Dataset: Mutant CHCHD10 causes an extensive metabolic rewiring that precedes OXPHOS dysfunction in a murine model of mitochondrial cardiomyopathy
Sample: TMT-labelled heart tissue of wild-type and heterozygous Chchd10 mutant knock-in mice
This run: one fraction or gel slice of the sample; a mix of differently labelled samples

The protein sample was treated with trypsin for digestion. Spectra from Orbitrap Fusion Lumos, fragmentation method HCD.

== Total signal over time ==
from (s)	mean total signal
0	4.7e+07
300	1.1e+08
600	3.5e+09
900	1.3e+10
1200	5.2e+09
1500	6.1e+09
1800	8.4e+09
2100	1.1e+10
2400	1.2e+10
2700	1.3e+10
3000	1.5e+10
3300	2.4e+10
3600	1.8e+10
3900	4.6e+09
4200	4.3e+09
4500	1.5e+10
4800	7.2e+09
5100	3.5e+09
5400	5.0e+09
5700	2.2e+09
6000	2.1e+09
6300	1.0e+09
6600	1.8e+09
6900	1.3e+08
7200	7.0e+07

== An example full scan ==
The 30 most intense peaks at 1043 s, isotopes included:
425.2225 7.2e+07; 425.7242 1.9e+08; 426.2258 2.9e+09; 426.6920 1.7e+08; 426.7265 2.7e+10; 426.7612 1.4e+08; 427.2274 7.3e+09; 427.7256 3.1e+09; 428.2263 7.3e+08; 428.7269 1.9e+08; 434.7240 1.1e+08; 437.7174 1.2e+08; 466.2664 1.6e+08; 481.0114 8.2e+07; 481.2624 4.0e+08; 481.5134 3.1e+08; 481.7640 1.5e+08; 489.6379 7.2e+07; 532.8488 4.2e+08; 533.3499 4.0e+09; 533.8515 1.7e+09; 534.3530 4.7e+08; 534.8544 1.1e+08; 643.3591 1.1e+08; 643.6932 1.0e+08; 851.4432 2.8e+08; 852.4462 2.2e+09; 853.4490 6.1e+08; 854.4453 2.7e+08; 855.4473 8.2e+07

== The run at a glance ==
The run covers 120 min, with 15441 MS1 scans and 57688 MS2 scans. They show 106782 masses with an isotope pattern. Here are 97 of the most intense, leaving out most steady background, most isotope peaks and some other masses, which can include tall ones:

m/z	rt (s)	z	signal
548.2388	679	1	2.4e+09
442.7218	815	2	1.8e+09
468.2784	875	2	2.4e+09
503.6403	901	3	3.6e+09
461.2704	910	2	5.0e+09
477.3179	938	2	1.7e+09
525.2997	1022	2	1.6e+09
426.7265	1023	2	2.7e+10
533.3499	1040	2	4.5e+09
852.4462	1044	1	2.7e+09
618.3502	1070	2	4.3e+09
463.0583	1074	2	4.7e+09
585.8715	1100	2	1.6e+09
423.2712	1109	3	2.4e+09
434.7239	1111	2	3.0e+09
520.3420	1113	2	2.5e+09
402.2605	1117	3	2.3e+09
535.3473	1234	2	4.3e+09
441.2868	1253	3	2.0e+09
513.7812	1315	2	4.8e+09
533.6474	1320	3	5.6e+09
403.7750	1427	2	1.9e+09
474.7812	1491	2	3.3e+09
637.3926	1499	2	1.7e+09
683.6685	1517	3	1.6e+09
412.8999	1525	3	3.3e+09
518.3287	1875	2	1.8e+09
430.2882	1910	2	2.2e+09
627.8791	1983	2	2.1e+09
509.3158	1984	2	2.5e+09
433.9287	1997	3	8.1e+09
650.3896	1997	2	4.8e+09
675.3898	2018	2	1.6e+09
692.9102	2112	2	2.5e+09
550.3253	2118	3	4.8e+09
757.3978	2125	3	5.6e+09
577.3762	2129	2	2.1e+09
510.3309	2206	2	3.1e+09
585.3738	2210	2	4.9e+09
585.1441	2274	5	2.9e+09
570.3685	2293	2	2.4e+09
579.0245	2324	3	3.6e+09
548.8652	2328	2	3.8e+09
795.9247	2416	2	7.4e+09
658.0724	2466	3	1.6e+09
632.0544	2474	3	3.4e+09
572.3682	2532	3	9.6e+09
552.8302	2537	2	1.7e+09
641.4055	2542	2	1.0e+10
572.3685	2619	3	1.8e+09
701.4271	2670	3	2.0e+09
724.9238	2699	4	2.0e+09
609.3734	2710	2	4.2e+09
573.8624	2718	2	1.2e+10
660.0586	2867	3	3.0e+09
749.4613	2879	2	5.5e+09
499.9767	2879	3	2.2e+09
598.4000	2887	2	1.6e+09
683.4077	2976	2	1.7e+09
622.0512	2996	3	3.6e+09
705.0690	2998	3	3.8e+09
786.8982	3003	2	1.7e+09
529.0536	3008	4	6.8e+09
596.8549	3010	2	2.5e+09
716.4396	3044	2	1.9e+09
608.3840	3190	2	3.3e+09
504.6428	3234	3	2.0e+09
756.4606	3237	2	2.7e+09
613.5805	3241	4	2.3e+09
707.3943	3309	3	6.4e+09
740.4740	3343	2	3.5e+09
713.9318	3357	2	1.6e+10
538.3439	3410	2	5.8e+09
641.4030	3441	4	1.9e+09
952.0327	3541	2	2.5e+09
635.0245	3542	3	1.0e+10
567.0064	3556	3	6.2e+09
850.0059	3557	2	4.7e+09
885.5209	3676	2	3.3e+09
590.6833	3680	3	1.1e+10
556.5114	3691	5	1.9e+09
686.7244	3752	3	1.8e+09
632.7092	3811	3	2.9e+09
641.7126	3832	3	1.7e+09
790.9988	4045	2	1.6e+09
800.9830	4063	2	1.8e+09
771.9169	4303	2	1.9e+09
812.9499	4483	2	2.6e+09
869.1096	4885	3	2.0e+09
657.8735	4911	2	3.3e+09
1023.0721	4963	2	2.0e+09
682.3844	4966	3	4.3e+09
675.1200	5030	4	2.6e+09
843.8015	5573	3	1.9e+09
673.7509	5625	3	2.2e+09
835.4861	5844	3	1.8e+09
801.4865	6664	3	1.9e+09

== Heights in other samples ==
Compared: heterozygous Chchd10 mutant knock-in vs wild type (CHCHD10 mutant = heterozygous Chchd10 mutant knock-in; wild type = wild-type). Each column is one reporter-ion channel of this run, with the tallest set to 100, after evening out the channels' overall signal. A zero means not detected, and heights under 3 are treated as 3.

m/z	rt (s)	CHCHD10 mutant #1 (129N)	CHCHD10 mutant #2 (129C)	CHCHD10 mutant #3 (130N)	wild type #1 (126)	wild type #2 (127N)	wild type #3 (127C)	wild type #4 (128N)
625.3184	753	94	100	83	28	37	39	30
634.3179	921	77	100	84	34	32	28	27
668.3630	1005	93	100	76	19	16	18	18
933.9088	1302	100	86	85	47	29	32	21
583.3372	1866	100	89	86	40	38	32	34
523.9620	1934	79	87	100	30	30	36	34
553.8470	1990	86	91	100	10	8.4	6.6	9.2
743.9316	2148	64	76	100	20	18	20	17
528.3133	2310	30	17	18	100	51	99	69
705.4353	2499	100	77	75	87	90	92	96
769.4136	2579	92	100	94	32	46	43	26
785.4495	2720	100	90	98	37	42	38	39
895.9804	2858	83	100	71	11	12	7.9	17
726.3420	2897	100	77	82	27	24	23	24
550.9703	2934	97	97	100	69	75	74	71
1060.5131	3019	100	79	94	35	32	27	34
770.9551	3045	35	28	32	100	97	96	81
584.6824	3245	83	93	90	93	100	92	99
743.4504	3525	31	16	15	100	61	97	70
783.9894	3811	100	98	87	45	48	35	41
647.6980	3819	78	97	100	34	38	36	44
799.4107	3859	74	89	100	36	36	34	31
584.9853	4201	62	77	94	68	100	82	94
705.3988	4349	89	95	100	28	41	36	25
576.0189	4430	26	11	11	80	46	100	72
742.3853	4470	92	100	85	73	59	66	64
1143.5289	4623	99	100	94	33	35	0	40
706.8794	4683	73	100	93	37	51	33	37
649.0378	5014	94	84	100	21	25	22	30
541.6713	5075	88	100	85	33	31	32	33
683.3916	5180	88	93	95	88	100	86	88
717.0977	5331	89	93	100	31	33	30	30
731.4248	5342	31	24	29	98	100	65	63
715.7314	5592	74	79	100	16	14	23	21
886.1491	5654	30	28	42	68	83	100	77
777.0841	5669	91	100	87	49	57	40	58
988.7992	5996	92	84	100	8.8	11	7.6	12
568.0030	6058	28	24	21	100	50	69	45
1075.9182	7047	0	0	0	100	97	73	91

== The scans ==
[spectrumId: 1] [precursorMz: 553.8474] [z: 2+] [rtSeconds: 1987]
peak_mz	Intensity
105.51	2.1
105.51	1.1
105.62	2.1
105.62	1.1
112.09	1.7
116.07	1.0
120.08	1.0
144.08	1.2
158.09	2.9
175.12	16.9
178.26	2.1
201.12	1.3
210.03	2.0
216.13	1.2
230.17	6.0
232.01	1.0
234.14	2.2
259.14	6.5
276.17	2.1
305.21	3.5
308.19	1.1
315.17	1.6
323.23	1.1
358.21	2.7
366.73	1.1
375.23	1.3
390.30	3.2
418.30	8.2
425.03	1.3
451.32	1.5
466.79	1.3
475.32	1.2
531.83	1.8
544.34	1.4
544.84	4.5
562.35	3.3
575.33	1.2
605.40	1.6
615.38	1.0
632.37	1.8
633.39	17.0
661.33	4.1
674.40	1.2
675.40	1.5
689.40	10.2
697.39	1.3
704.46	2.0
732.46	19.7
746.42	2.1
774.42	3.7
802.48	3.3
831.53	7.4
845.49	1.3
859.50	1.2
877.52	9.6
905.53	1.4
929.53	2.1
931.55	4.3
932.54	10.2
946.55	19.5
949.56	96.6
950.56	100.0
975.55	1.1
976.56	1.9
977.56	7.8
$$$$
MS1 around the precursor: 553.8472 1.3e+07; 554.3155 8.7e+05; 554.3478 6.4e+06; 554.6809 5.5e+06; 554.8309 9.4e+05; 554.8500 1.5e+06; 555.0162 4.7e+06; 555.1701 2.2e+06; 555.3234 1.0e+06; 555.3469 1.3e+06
Candidate: (tmtpro)-LGSAVVTR, very strong
Source protein: Delta-1-pyrroline-5-carboxylate synthase (Aldh18a1, Q9Z110)
Peak annotations: 175.12 y1; 276.17 y2; 375.23 y3; 632.37 y6; 689.40 y7; 418.30 b1; 475.32 b2; 562.35 b3; 633.39 b4; 732.46 b5; 831.53 b6; 158.09 y1-NH3; 259.14 y2-NH3; 358.21 y3-NH3; 544.34 b3-H2O; 615.38 b4-H2O; 390.30 a1; 605.40 a4; 704.46 a5; 544.84 p-H2O^2; 315.17 GSAV internal; 112.09 Imm-R-NH3; 305.21 tag ion

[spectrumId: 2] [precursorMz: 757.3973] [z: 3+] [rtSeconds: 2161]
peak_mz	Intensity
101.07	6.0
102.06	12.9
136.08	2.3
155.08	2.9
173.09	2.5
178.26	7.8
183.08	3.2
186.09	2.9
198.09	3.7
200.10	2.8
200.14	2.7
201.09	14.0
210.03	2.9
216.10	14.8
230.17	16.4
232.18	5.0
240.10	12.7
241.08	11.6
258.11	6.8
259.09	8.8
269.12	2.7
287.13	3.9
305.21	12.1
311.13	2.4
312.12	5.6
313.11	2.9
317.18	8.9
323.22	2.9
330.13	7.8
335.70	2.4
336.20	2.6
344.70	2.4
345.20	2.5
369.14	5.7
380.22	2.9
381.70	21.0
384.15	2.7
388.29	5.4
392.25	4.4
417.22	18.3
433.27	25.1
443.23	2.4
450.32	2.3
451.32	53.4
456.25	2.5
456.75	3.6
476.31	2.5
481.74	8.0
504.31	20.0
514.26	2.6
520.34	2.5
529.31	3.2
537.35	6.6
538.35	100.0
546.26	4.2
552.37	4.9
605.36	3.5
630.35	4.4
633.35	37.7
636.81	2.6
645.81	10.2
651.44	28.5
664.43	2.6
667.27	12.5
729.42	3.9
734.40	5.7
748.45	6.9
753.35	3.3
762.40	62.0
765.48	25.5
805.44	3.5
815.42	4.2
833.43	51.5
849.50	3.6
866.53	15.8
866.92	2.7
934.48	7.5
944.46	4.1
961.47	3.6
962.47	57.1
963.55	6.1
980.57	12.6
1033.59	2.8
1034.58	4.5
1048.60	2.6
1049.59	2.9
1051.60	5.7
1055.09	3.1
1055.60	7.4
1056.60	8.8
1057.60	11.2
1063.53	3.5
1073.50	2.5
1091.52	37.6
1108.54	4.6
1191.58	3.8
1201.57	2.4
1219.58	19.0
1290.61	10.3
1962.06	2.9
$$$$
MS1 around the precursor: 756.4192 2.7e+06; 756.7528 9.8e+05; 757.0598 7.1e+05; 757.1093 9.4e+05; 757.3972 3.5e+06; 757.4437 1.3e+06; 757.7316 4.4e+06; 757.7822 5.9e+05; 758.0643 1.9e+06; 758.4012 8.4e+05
Candidate: (tmtpro)-QAEEAEEQANTNLSK(tmtpro), very strong
Source protein: Myosin-6 (Myh6, Q02566) (or a close relative)
Peak annotations: 451.32 y1; 538.35 y2; 651.44 y3; 765.48 y4; 866.53 y5; 980.57 y6; 1051.60 y7; 433.27 b1; 504.31 b2; 633.35 b3; 762.40 b4; 833.43 b5; 962.47 b6; 1091.52 b7; 1219.58 b8; 1290.61 b9; 520.34 y2-H2O; 748.45 y4-NH3; 849.50 y5-NH3; 963.55 y6-NH3; 1033.59 y7-H2O; 1034.58 y7-NH3; 815.42 b5-H2O; 944.46 b6-H2O; 1073.50 b7-H2O; 1201.57 b8-H2O; 476.31 a2; 605.36 a3; 734.40 a4; 805.44 a5; 934.48 a6; 1063.53 a7; 1191.58 a8; 173.09 AE-CO internal; 183.08 AE-H2O internal; 186.09 AN internal; 198.09 NT-H2O internal; 200.10 QA internal; 201.09 AE internal; 216.10 NT internal; 240.10 EQ-H2O internal; 241.08 EE-H2O internal; 258.11 EQ internal; 259.09 EE internal; 269.12 ANT-H2O internal; 287.13 ANT internal; 312.12 AEE-H2O internal; 330.13 AEE internal; 443.23 NTNL internal; 101.07 Imm-Q; 102.06 Imm-E; 305.21 tag ion

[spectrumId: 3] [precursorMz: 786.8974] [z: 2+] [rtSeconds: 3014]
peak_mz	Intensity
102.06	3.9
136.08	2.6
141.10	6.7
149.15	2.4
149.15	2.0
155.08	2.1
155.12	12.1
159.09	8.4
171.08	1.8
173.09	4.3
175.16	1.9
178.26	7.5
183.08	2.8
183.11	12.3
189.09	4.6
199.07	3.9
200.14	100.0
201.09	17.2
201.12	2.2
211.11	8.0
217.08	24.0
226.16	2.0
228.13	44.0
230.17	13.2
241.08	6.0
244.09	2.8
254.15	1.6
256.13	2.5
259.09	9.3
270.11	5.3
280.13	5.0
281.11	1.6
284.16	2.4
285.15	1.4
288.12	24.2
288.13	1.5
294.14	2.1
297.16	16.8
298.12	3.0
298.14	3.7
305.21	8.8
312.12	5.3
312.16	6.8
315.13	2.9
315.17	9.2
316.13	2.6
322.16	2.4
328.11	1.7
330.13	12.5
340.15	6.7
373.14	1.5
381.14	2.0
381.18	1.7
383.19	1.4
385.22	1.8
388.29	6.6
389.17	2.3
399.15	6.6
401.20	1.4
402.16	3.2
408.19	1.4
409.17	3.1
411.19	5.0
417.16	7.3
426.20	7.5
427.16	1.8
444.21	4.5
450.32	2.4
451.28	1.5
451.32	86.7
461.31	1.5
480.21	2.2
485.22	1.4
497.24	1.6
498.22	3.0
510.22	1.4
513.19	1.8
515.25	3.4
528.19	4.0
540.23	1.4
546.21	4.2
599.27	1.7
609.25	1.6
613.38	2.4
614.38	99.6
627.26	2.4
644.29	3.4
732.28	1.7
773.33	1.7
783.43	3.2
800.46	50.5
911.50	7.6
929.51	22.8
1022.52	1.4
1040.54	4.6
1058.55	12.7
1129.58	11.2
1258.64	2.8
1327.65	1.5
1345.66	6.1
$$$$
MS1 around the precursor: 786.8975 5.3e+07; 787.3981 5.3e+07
Candidate: NISEAEEWYK(tmtpro), very strong
Source protein: Desmin (Des, P31001)
Peak annotations: 451.32 y1; 614.38 y2; 800.46 y3; 929.51 y4; 1058.55 y5; 1129.58 y6; 1258.64 y7; 1345.66 y8; 228.13 b2; 315.17 b3; 444.21 b4; 515.25 b5; 644.29 b6; 773.33 b7; 783.43 y3-NH3; 911.50 y4-H2O; 1040.54 y5-H2O; 1327.65 y8-H2O; 211.11 b2-NH3; 297.16 b3-H2O; 298.14 b3-NH3; 426.20 b4-H2O; 497.24 b5-H2O; 498.22 b5-NH3; 627.26 b6-NH3; 200.14 a2; 173.09 EA-CO internal; 183.08 EA-H2O internal; 183.11 IS-H2O internal; 189.09 SE-CO internal; 199.07 SE-H2O internal; 201.09 EA internal; 201.12 IS internal; 217.08 SE internal; 241.08 EE-H2O internal; 259.09 EE internal; 270.11 SEA-H2O internal; 288.12 SEA internal; 288.13 EW-CO internal; 298.12 EW-H2O internal; 312.12 EAE-H2O internal; 316.13 EW internal; 330.13 EAE internal; 401.20 ISEA internal; 417.16 SEAE internal; 102.06 Imm-E; 136.08 Imm-Y; 159.09 Imm-W; 305.21 tag ion

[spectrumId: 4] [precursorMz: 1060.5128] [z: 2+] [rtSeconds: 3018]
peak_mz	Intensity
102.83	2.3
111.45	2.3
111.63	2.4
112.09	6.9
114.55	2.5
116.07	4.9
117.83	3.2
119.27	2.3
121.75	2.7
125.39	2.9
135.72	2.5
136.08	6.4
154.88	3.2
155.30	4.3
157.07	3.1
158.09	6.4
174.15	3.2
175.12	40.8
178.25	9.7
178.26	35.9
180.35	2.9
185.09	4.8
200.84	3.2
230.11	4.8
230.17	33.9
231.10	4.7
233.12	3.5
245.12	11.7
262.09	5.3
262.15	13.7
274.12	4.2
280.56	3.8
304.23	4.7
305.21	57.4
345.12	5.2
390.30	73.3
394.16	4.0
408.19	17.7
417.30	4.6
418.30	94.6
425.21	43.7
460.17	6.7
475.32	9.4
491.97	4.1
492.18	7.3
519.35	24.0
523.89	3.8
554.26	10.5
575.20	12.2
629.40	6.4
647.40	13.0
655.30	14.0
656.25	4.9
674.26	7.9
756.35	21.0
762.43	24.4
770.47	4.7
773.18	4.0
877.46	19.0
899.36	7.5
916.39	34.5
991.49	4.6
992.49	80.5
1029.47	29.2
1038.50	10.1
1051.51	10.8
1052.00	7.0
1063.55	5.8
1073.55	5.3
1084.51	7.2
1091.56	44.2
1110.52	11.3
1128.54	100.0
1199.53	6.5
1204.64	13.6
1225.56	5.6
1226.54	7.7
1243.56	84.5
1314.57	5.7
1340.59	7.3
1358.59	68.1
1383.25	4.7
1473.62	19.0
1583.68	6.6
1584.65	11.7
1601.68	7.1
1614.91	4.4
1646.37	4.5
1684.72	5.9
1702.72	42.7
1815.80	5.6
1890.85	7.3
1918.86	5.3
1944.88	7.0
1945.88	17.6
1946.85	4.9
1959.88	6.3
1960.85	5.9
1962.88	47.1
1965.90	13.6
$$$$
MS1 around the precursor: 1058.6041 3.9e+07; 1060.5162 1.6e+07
Candidate: (tmtpro)-ITQDDDVIC(cam)TTEYSR, very strong
Source protein: Laminin subunit alpha-5 (Lama5, Q61001)
Peak annotations: 175.12 y1; 262.15 y2; 425.21 y3; 554.26 y4; 655.30 y5; 756.35 y6; 916.39 y7; 1029.47 y8; 1128.54 y9; 1243.56 y10; 1358.59 y11; 1473.62 y12; 1601.68 y13; 1702.72 y14; 418.30 b1; 519.35 b2; 647.40 b3; 762.43 b4; 877.46 b5; 992.49 b6; 1091.56 b7; 1204.64 b8; 158.09 y1-NH3; 245.12 y2-NH3; 408.19 y3-NH3; 899.36 y7-NH3; 1110.52 y9-H2O; 1225.56 y10-H2O; 1226.54 y10-NH3; 1340.59 y11-H2O; 1584.65 y13-NH3; 1684.72 y14-H2O; 629.40 b3-H2O; 1073.55 b7-H2O; 390.30 a1; 1063.55 a7; 1051.51 p-H2O^2; 1052.00 p-NH3^2; 230.11 TQ internal; 231.10 TE internal; 262.09 C(cam)T internal; 274.12 IC(cam) internal; 394.16 TEY internal; 460.17 TQDD internal; 492.18 C(cam)TTE internal; 112.09 Imm-R-NH3; 136.08 Imm-Y; 305.21 tag ion

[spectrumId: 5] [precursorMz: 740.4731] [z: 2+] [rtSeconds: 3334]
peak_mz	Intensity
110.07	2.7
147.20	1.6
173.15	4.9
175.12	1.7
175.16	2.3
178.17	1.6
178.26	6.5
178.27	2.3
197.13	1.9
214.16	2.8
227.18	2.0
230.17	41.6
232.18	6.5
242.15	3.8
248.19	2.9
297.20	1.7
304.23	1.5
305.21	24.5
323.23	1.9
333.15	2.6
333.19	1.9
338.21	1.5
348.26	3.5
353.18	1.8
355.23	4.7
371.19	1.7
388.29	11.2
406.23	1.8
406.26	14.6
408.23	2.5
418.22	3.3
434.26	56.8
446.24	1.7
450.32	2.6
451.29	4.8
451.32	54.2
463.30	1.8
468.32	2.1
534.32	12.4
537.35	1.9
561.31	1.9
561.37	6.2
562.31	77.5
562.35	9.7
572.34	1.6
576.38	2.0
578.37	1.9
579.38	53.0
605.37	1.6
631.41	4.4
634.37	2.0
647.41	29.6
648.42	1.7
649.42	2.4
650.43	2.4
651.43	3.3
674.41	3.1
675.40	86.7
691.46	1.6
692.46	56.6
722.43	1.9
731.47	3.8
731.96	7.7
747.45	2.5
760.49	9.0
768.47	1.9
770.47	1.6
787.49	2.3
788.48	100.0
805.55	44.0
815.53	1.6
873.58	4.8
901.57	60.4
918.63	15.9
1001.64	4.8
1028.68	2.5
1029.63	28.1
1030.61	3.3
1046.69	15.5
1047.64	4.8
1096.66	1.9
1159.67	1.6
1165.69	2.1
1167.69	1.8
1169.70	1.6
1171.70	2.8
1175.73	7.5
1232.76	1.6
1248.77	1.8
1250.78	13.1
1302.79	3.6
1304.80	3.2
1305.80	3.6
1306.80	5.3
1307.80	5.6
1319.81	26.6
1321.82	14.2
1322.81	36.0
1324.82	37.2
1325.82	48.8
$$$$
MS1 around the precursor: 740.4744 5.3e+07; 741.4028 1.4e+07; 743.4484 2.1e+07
Candidate: (tmtpro)-EQILLQK(tmtpro), very strong
Source protein: Alpha-actinin-2 (Actn2, Q9JI91)
Peak annotations: 451.32 y1; 579.38 y2; 692.46 y3; 805.55 y4; 918.63 y5; 1046.69 y6; 434.26 b1; 562.31 b2; 675.40 b3; 788.48 b4; 901.57 b5; 1029.63 b6; 561.37 y2-H2O; 562.35 y2-NH3; 770.47 b4-H2O; 406.26 a1; 534.32 a2; 647.41 a3; 760.49 a4; 873.58 a5; 1001.64 a6; 731.47 p-H2O^2; 731.96 p-NH3^2; 214.16 QI-CO internal; 227.18 IL internal; 242.15 QI internal; 355.23 QIL internal; 468.32 QILL internal; 305.21 tag ion

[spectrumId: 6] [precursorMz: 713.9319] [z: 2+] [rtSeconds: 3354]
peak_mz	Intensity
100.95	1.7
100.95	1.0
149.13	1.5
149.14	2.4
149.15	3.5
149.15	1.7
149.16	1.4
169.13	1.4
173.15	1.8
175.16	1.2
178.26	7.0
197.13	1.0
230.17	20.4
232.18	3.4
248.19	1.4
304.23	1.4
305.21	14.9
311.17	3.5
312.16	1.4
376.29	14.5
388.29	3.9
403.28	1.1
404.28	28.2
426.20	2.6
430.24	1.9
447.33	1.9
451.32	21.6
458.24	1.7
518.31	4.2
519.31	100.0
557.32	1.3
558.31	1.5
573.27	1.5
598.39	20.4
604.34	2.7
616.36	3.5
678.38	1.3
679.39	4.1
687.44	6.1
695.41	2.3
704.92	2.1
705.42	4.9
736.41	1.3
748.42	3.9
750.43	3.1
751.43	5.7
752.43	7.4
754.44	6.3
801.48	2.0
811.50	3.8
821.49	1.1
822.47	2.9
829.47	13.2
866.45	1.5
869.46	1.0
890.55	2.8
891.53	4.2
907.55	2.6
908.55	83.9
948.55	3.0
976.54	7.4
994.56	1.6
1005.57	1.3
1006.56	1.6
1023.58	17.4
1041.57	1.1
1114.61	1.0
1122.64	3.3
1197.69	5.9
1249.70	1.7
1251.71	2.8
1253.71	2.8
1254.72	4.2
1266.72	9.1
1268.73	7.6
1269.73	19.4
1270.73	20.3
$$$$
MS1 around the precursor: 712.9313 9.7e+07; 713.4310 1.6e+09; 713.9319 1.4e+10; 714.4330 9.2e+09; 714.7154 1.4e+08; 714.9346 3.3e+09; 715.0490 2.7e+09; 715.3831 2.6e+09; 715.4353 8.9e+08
Candidate: (tmtpro)-VDPVNFK(tmtpro), very strong
Source protein: Alpha globin 1 (Hba-a1, Q91VB8) (or a close relative)
Peak annotations: 451.32 y1; 598.39 y2; 811.50 y4; 908.55 y5; 1023.58 y6; 404.28 b1; 519.31 b2; 616.36 b3; 829.47 b5; 976.54 b6; 695.41 y3-NH3; 891.53 y5-NH3; 1005.57 y6-H2O; 1006.56 y6-NH3; 376.29 a1; 801.48 a5; 948.55 a6; 704.92 p-H2O^2; 705.42 p-NH3^2; 169.13 PV-CO internal; 197.13 PV internal; 311.17 PVN internal; 312.16 DPV internal; 426.20 DPVN internal; 458.24 PVNF internal; 305.21 tag ion

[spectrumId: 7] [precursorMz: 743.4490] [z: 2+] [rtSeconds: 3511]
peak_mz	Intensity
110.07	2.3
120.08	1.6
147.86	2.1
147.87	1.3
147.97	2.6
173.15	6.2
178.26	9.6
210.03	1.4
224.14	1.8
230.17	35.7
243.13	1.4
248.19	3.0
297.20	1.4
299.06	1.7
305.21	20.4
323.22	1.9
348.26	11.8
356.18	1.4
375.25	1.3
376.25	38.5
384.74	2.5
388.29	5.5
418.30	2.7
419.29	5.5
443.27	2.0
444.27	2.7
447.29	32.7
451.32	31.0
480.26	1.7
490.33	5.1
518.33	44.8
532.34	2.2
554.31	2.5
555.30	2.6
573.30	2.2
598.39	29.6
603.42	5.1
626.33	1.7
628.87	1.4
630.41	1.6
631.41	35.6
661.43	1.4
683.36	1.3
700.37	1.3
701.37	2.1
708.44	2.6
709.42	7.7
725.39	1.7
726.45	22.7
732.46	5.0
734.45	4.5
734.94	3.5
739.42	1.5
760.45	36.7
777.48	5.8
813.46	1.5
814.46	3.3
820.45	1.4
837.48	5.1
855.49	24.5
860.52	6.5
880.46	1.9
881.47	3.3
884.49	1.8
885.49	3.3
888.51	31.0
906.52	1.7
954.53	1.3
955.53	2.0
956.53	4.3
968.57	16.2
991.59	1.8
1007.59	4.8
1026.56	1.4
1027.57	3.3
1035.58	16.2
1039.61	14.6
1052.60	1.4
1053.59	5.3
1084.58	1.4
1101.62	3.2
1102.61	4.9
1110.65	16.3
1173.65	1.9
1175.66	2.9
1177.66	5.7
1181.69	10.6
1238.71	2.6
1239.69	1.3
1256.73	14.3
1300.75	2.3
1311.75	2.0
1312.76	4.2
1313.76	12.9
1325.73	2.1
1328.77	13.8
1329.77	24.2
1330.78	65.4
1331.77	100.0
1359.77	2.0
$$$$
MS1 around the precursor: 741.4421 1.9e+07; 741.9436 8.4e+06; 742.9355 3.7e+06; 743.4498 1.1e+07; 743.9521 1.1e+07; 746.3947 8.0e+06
Candidate: (tmtpro)-AAALEQFK(tmtpro), very strong
Source protein: NAD(P) transhydrogenase, mitochondrial (Nnt, Q61941)
Peak annotations: 451.32 y1; 598.39 y2; 726.45 y3; 855.49 y4; 968.57 y5; 1039.61 y6; 1110.65 y7; 376.25 b1; 447.29 b2; 518.33 b3; 631.41 b4; 760.45 b5; 888.51 b6; 1035.58 b7; 708.44 y3-H2O; 709.42 y3-NH3; 837.48 y4-H2O; 348.26 a1; 419.29 a2; 490.33 a3; 603.42 a4; 732.46 a5; 860.52 a6; 1007.59 a7; 734.45 p-H2O^2; 734.94 p-NH3^2; 243.13 LE internal; 120.08 Imm-F; 305.21 tag ion

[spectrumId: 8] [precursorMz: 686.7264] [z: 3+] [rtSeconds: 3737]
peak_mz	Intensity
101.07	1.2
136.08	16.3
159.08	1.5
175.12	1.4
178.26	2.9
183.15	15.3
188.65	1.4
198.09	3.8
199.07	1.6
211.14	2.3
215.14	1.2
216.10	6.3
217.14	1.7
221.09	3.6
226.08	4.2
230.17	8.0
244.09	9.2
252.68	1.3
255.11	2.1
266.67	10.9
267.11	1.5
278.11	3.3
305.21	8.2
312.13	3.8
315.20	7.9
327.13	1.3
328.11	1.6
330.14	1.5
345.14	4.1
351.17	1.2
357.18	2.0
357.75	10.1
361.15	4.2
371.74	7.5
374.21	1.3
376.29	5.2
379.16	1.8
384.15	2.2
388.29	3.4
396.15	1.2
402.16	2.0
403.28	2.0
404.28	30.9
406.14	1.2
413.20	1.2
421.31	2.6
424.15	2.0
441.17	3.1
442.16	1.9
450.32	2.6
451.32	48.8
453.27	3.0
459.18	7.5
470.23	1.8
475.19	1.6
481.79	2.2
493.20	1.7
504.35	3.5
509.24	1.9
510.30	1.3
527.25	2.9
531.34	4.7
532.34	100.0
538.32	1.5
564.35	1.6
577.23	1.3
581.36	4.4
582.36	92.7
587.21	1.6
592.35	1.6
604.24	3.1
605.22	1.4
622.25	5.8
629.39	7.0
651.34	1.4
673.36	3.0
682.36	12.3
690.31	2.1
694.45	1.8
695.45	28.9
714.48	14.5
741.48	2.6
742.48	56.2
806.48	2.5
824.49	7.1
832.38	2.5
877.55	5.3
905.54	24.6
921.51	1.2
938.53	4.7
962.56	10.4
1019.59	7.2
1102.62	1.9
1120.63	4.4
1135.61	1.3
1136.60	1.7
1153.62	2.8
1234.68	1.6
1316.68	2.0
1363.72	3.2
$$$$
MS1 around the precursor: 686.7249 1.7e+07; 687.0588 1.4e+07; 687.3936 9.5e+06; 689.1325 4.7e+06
Candidate: (tmtpro)-VQPIYGGTNEIMK(tmtpro), very strong
Source protein: Long-chain specific acyl-CoA dehydrogenase, mitochondrial (Acadl, P51174)
Peak annotations: 451.32 y1; 582.36 y2; 695.45 y3; 824.49 y4; 938.53 y5; 1153.62 y8; 1316.68 y9; 404.28 b1; 532.34 b2; 629.39 b3; 742.48 b4; 905.54 b5; 962.56 b6; 1019.59 b7; 1120.63 b8; 1234.68 b9; 1363.72 b10; 564.35 y2-H2O; 806.48 y4-H2O; 921.51 y5-NH3; 1135.61 y8-H2O; 1136.60 y8-NH3; 1102.62 b8-H2O; 376.29 a1; 504.35 a2; 714.48 a4; 877.55 a5; 159.08 GT internal; 183.15 PI-CO internal; 198.09 TN-H2O internal; 211.14 PI internal; 216.10 TN internal; 221.09 YG internal; 226.08 NE-H2O internal; 244.09 NE internal; 278.11 YGG internal; 327.13 TNE-H2O internal; 330.14 GGTN internal; 345.14 TNE internal; 357.18 NEI internal; 374.21 PIY internal; 379.16 YGGT internal; 402.16 GTNE internal; 101.07 Imm-Q; 136.08 Imm-Y; 305.21 tag ion

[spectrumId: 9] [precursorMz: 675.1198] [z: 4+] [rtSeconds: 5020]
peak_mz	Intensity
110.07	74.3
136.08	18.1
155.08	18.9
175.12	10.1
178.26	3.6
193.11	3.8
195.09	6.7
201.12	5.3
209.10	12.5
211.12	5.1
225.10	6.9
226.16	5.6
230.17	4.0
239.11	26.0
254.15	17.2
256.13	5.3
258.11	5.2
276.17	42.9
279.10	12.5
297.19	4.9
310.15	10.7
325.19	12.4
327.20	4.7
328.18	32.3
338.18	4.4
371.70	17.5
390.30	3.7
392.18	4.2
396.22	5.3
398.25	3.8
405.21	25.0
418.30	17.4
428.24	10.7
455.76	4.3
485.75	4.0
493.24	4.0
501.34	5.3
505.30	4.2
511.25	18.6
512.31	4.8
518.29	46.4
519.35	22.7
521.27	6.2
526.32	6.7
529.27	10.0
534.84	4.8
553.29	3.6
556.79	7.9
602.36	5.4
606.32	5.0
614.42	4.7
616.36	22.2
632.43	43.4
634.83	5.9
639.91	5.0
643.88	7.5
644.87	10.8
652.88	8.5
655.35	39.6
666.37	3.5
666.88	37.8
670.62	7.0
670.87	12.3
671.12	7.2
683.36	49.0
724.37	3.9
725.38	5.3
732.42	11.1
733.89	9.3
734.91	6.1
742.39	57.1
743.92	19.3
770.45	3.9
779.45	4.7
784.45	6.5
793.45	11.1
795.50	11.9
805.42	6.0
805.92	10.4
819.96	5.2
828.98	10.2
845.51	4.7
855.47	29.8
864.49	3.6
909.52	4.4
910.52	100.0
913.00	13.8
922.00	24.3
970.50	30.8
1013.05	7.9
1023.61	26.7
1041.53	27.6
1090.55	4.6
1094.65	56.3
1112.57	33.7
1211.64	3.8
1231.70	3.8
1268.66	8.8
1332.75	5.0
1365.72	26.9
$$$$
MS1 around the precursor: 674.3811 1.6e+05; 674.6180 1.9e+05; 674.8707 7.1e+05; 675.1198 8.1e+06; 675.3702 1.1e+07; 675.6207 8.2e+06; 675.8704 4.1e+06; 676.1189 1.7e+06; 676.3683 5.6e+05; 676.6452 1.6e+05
Candidate: (tmtpro)-LTLYDIAHTPGVAADLSHIETR, very strong
Source protein: Malate dehydrogenase, mitochondrial (Mdh2, P08249)
Peak annotations: 175.12 y1; 276.17 y2; 405.21 y3; 518.29 y4; 655.35 y5; 328.18 y5^2; 742.39 y6; 371.70 y6^2; 855.47 y7; 428.24 y7^2; 970.50 y8; 485.75 y8^2; 1041.53 y9; 521.27 y9^2; 1112.57 y10; 556.79 y10^2; 1211.64 y11; 606.32 y11^2; 1268.66 y12; 634.83 y12^2; 1365.72 y13; 683.36 y13^2; 733.89 y14^2; 418.30 b1; 519.35 b2; 632.43 b3; 795.50 b4; 910.52 b5; 1023.61 b6; 1094.65 b7; 1231.70 b8; 616.36 b8^2; 1332.75 b9; 666.88 b9^2; 743.92 b11^2; 793.45 b12^2; 828.98 b13^2; 864.49 b14^2; 922.00 b15^2; 724.37 y6-H2O; 725.38 y14-NH3^2; 501.34 b2-H2O; 614.42 b3-H2O; 734.91 b11-H2O^2; 784.45 b12-H2O^2; 819.96 b13-H2O^2; 913.00 b15-H2O^2; 1013.05 b17-H2O^2; 390.30 a1; 670.62 p-H2O^4; 670.87 p-NH3^4; 155.08 PG internal; 201.12 LS internal; 209.10 AH internal; 211.12 HT-CO internal; 225.10 SH internal; 239.11 HT internal; 254.15 PGV internal; 256.13 TPG internal; 258.11 AAD internal; 279.10 YD internal; 310.15 AHT internal; 325.19 PGVA internal; 338.18 LSH internal; 392.18 LYD internal; 396.22 PGVAA internal; 511.25 PGVAAD internal; 110.07 Imm-H; 136.08 Imm-Y; 671.12 p-NH3^4+i

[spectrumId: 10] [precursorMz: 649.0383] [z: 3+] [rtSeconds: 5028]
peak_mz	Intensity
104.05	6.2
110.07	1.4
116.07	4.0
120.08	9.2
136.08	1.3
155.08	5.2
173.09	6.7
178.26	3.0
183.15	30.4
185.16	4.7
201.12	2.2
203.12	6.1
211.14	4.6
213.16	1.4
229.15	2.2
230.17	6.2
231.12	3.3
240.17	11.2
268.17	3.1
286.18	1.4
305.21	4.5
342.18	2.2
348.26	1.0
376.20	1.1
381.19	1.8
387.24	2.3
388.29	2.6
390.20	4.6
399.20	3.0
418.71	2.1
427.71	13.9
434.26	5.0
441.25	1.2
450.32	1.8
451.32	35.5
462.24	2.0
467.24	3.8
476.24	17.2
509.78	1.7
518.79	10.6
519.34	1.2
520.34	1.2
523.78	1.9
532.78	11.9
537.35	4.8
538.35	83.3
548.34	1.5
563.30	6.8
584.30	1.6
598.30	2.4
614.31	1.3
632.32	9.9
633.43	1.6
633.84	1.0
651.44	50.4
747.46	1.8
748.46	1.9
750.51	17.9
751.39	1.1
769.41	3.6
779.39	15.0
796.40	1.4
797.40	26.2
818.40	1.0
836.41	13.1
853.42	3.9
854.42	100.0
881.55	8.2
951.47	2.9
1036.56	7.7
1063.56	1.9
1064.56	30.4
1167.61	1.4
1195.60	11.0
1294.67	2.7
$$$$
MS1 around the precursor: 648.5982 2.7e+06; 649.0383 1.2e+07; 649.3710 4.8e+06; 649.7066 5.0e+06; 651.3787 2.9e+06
Candidate: (tmtpro)-EESFGPIMVISK(tmtpro), very strong
Source protein: Mitochondrial 10-formyltetrahydrofolate dehydrogenase (Aldh1l2, Q8K009)
Peak annotations: 451.32 y1; 538.35 y2; 651.44 y3; 750.51 y4; 881.55 y5; 434.26 b1; 563.30 b2; 797.40 b4; 854.42 b5; 951.47 b6; 1064.56 b7; 1195.60 b8; 1294.67 b9; 520.34 y2-H2O; 633.43 y3-H2O; 632.32 b3-H2O; 779.39 b4-H2O; 836.41 b5-H2O; 769.41 a4; 1036.56 a7; 1167.61 a8; 155.08 GP internal; 183.15 PI-CO internal; 185.16 VI-CO internal; 201.12 IS internal; 203.12 MV-CO internal; 211.14 PI internal; 213.16 VI internal; 231.12 MV internal; 268.17 GPI internal; 342.18 PIM internal; 399.20 GPIM internal; 441.25 PIMV internal; 104.05 Imm-M; 120.08 Imm-F; 305.21 tag ion

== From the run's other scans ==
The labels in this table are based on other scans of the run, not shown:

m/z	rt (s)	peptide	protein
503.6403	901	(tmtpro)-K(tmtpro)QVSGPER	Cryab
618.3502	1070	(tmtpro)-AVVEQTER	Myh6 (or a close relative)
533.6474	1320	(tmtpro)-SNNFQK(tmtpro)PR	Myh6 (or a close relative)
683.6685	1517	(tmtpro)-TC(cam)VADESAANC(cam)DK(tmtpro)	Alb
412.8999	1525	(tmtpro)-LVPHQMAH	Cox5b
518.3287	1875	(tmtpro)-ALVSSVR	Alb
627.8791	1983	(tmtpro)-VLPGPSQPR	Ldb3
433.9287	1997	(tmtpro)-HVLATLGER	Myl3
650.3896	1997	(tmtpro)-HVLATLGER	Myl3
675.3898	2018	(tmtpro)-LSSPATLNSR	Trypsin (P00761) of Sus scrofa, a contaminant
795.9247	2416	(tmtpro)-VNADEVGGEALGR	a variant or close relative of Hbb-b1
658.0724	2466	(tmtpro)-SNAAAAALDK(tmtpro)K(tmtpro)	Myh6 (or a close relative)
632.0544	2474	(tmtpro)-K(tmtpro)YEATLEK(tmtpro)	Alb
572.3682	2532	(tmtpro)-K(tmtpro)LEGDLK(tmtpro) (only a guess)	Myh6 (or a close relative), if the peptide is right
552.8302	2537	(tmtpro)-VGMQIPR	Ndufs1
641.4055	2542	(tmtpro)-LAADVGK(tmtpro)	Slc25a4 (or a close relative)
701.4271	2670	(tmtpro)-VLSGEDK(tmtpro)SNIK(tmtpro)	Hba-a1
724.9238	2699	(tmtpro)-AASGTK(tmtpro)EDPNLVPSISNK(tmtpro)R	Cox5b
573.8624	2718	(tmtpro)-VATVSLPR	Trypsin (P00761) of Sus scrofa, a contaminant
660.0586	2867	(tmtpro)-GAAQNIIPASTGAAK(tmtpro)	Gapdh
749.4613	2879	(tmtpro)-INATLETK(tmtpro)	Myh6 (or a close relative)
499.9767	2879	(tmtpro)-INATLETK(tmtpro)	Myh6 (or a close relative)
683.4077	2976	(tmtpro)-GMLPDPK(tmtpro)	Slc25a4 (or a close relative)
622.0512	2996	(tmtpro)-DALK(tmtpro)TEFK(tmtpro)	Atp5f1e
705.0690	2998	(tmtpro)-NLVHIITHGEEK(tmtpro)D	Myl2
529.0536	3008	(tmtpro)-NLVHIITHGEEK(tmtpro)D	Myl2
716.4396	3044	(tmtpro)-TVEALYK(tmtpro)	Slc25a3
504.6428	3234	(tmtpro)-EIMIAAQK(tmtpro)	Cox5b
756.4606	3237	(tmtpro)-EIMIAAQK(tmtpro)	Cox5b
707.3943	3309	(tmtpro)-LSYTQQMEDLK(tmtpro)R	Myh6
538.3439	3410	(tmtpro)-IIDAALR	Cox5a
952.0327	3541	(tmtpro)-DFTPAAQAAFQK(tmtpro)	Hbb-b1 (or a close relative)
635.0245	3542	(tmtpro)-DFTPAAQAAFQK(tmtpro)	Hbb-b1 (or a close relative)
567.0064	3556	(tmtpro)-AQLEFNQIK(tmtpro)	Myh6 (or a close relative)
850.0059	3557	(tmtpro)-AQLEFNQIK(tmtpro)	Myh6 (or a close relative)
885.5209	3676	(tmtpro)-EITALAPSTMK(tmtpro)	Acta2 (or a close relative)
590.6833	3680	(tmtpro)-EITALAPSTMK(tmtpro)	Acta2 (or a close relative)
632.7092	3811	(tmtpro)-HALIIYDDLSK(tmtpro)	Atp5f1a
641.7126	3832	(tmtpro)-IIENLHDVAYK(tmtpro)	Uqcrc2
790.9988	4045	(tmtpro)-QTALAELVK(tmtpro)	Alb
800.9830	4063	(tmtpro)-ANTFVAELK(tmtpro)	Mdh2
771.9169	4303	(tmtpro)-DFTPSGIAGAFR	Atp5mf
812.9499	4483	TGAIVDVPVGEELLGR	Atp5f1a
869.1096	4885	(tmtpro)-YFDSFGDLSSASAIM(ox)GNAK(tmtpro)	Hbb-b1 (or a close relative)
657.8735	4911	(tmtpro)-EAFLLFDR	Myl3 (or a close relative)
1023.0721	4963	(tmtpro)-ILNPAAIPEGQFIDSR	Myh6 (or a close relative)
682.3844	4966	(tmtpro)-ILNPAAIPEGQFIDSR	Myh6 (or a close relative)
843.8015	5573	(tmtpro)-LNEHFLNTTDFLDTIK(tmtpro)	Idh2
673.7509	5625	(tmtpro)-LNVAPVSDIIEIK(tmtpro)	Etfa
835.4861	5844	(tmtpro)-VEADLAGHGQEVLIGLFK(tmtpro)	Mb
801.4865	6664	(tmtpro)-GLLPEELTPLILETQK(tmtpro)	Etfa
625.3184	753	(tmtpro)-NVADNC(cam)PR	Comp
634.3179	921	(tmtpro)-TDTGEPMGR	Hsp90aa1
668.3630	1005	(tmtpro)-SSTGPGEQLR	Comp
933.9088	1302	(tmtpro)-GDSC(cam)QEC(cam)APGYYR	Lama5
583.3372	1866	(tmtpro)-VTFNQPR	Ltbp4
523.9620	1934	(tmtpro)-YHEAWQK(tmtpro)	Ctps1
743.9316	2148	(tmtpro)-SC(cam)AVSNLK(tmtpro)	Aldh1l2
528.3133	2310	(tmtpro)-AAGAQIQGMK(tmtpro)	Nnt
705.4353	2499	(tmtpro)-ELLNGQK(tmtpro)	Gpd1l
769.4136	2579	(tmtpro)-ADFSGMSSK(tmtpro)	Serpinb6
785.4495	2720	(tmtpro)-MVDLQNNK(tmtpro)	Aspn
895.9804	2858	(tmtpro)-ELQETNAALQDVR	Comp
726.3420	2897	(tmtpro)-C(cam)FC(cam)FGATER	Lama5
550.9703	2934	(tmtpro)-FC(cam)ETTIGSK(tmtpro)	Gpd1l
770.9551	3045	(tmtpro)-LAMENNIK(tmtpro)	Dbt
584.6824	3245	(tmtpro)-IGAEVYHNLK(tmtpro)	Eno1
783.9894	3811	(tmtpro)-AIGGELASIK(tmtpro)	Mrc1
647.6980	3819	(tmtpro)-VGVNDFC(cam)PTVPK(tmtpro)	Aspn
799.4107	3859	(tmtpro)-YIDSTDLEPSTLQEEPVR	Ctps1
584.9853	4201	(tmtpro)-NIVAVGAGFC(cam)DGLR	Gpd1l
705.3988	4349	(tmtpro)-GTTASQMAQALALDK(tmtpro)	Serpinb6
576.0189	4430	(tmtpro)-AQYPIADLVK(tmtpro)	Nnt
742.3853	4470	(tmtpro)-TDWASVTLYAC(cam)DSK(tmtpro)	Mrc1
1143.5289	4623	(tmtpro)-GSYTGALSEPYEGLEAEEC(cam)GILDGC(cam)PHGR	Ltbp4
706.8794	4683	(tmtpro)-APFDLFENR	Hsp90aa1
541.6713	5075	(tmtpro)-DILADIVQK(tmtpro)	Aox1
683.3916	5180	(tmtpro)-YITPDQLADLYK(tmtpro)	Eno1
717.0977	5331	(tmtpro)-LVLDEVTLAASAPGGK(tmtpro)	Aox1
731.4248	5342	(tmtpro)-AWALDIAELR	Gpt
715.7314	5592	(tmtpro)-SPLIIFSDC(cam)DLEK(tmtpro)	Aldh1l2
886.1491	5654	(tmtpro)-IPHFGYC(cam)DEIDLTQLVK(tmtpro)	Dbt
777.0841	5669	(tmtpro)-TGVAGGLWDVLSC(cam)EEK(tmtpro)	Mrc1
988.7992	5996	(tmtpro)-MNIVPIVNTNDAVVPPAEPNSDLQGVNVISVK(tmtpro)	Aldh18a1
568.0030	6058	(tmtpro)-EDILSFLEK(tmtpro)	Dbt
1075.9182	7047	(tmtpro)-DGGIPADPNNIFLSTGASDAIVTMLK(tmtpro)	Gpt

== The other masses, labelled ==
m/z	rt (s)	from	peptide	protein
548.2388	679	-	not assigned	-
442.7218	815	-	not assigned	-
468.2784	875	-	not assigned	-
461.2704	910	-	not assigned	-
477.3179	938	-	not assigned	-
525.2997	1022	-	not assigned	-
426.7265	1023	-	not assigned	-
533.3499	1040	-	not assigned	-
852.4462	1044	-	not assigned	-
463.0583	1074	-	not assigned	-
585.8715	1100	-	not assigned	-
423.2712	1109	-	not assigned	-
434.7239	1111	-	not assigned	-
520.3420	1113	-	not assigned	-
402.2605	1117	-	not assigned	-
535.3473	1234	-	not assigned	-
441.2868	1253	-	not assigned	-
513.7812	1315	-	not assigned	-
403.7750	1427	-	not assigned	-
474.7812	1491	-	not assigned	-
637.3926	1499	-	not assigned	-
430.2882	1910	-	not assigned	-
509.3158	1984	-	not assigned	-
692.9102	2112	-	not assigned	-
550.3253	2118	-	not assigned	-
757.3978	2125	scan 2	(tmtpro)-QAEEAEEQANTNLSK(tmtpro)	Myh6 (or a close relative)
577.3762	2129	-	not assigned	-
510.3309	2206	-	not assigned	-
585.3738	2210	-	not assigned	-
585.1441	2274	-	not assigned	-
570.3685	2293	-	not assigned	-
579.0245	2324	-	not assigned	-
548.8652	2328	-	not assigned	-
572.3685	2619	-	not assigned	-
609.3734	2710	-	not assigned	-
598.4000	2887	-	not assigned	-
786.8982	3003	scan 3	NISEAEEWYK(tmtpro)	Des
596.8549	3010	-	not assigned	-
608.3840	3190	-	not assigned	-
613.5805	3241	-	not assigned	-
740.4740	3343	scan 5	(tmtpro)-EQILLQK(tmtpro)	Actn2
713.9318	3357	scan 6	(tmtpro)-VDPVNFK(tmtpro)	Hba-a1 (or a close relative)
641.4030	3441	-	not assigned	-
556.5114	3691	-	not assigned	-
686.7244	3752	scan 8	(tmtpro)-VQPIYGGTNEIMK(tmtpro)	Acadl
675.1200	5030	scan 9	(tmtpro)-LTLYDIAHTPGVAADLSHIETR	Mdh2
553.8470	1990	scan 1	(tmtpro)-LGSAVVTR	Aldh18a1
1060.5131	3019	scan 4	(tmtpro)-ITQDDDVIC(cam)TTEYSR	Lama5
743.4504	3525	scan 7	(tmtpro)-AAALEQFK(tmtpro)	Nnt
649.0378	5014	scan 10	(tmtpro)-EESFGPIMVISK(tmtpro)	Aldh1l2

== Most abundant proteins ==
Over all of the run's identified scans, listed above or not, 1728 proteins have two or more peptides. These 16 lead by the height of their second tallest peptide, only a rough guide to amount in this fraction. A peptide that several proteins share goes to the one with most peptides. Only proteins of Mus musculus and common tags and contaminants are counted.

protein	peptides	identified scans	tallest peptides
Actin, aortic smooth muscle (Acta2, P62737) (or a close relative)	34	231	1.3e+10 1.1e+10 6.2e+09
Myosin-6 (Myh6, Q02566)	175	474	1.0e+10 9.6e+09 6.4e+09
Myosin light chain 3 (Myl3, P09542)	19	74	1.0e+10 8.1e+09 3.3e+09
Hemoglobin subunit beta-1 (Hbb-b1, P02088)	16	96	1.0e+10 7.4e+09 2.0e+09
Cytochrome c oxidase subunit 5B, mitochondrial (Cox5b, P19536)	10	48	3.3e+09 2.7e+09 2.0e+09
ATP synthase F(1) complex subunit alpha, mitochondrial (Atp5f1a, Q03265)	30	70	2.9e+09 2.6e+09 1.4e+09
Alpha globin 1 (Hba-a1, Q91VB8)	26	64	1.6e+10 2.0e+09 4.5e+08
Electron transfer flavoprotein subunit alpha, mitochondrial (Etfa, Q99LC5)	9	48	2.2e+09 1.9e+09 2.1e+07
Albumin (Alb, P07724)	36	81	3.4e+09 1.8e+09 1.6e+09
Malate dehydrogenase, mitochondrial (Mdh2, P08249)	16	51	2.6e+09 1.8e+09 1.6e+09
ADP/ATP translocase 1 (Slc25a4, P48962)	21	49	1.0e+10 1.7e+09 3.5e+08
Trypsin (P00761, Sus scrofa), a common contaminant	9	34	1.2e+10 1.6e+09 3.0e+07
Alpha-actinin-2 (Actn2, Q9JI91)	37	77	3.5e+09 1.5e+09 5.1e+08
Cytochrome b-c1 complex subunit 2, mitochondrial (Uqcrc2, Q9DB77)	14	41	1.7e+09 1.4e+09 1.2e+09
Pyruvate dehydrogenase E1 component subunit beta, mitochondrial (Pdhb, Q9D051)	14	42	1.4e+09 1.3e+09 2.6e+08
Tropomyosin alpha-1 chain (Tpm1, P58771)	39	69	1.5e+09 1.2e+09 1.0e+09

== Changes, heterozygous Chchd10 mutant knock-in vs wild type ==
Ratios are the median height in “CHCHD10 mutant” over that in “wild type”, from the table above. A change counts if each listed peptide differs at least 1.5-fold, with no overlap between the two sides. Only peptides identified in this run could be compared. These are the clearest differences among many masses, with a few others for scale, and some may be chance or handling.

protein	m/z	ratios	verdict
Delta-1-pyrroline-5-carboxylate synthase (Aldh18a1, Q9Z110)	553.8470, 988.7992	10, 9.3	up in CHCHD10 mutant
Cartilage oligomeric matrix protein (Comp, Q9R0G6)	625.3184, 668.3630, 895.9804	2.8, 5.2, 7.2	up in CHCHD10 mutant
Mitochondrial 10-formyltetrahydrofolate dehydrogenase (Aldh1l2, Q8K009)	649.0378, 715.7314, 743.9316	4, 4.3, 4	up in CHCHD10 mutant
Aldehyde oxidase 1 (Aox1, O54754)	717.0977, 541.6713	3, 2.7	up in CHCHD10 mutant
Laminin subunit alpha-5 (Lama5, Q61001)	1060.5131, 933.9088, 726.3420	2.8, 2.8, 3.4	up in CHCHD10 mutant
Serpin B6 (Serpinb6, Q60854)	769.4136, 705.3988	2.5, 3	up in CHCHD10 mutant
Latent-transforming growth factor beta-binding protein 4 (Ltbp4, Q8K4G1)	583.3372, 1143.5289	2.5, 2.9	up in CHCHD10 mutant
Heat shock protein HSP 90-alpha (Hsp90aa1, P07901)	706.8794, 634.3179	2.5, 2.8	up in CHCHD10 mutant
CTP synthase 1 (Ctps1, P70698)	523.9620, 799.4107	2.7, 2.5	up in CHCHD10 mutant
Asporin (Aspn, Q99MQ4)	785.4495, 647.6980	2.5, 2.6	up in CHCHD10 mutant
Macrophage mannose receptor 1 (Mrc1, Q61830)	777.0841, 783.9894, 742.3853	1.7, 2.3, 1.4	no clear difference
Alpha-enolase (Eno1, P17182)	683.3916, 584.6824	1.1, 0.94	no clear difference
Glycerol-3-phosphate dehydrogenase 1-like protein (Gpd1l, Q3ULJ0)	550.9703, 584.9853, 705.4353	1.3, 0.88, 0.85	no clear difference
Lipoamide acyltransferase component of branched-chain alpha-keto acid dehydrogenase complex, mitochondrial (Dbt, P53395)	770.9551, 886.1491, 568.0030	0.33, 0.38, 0.4	down in CHCHD10 mutant
Alanine aminotransferase 1 (Gpt, Q8QZR5)	731.4248, 1075.9182	0.36, under 0.032	down in CHCHD10 mutant
NAD(P) transhydrogenase, mitochondrial (Nnt, Q61941)	743.4504, 528.3133, 576.0189	0.19, 0.21, 0.14	down in CHCHD10 mutant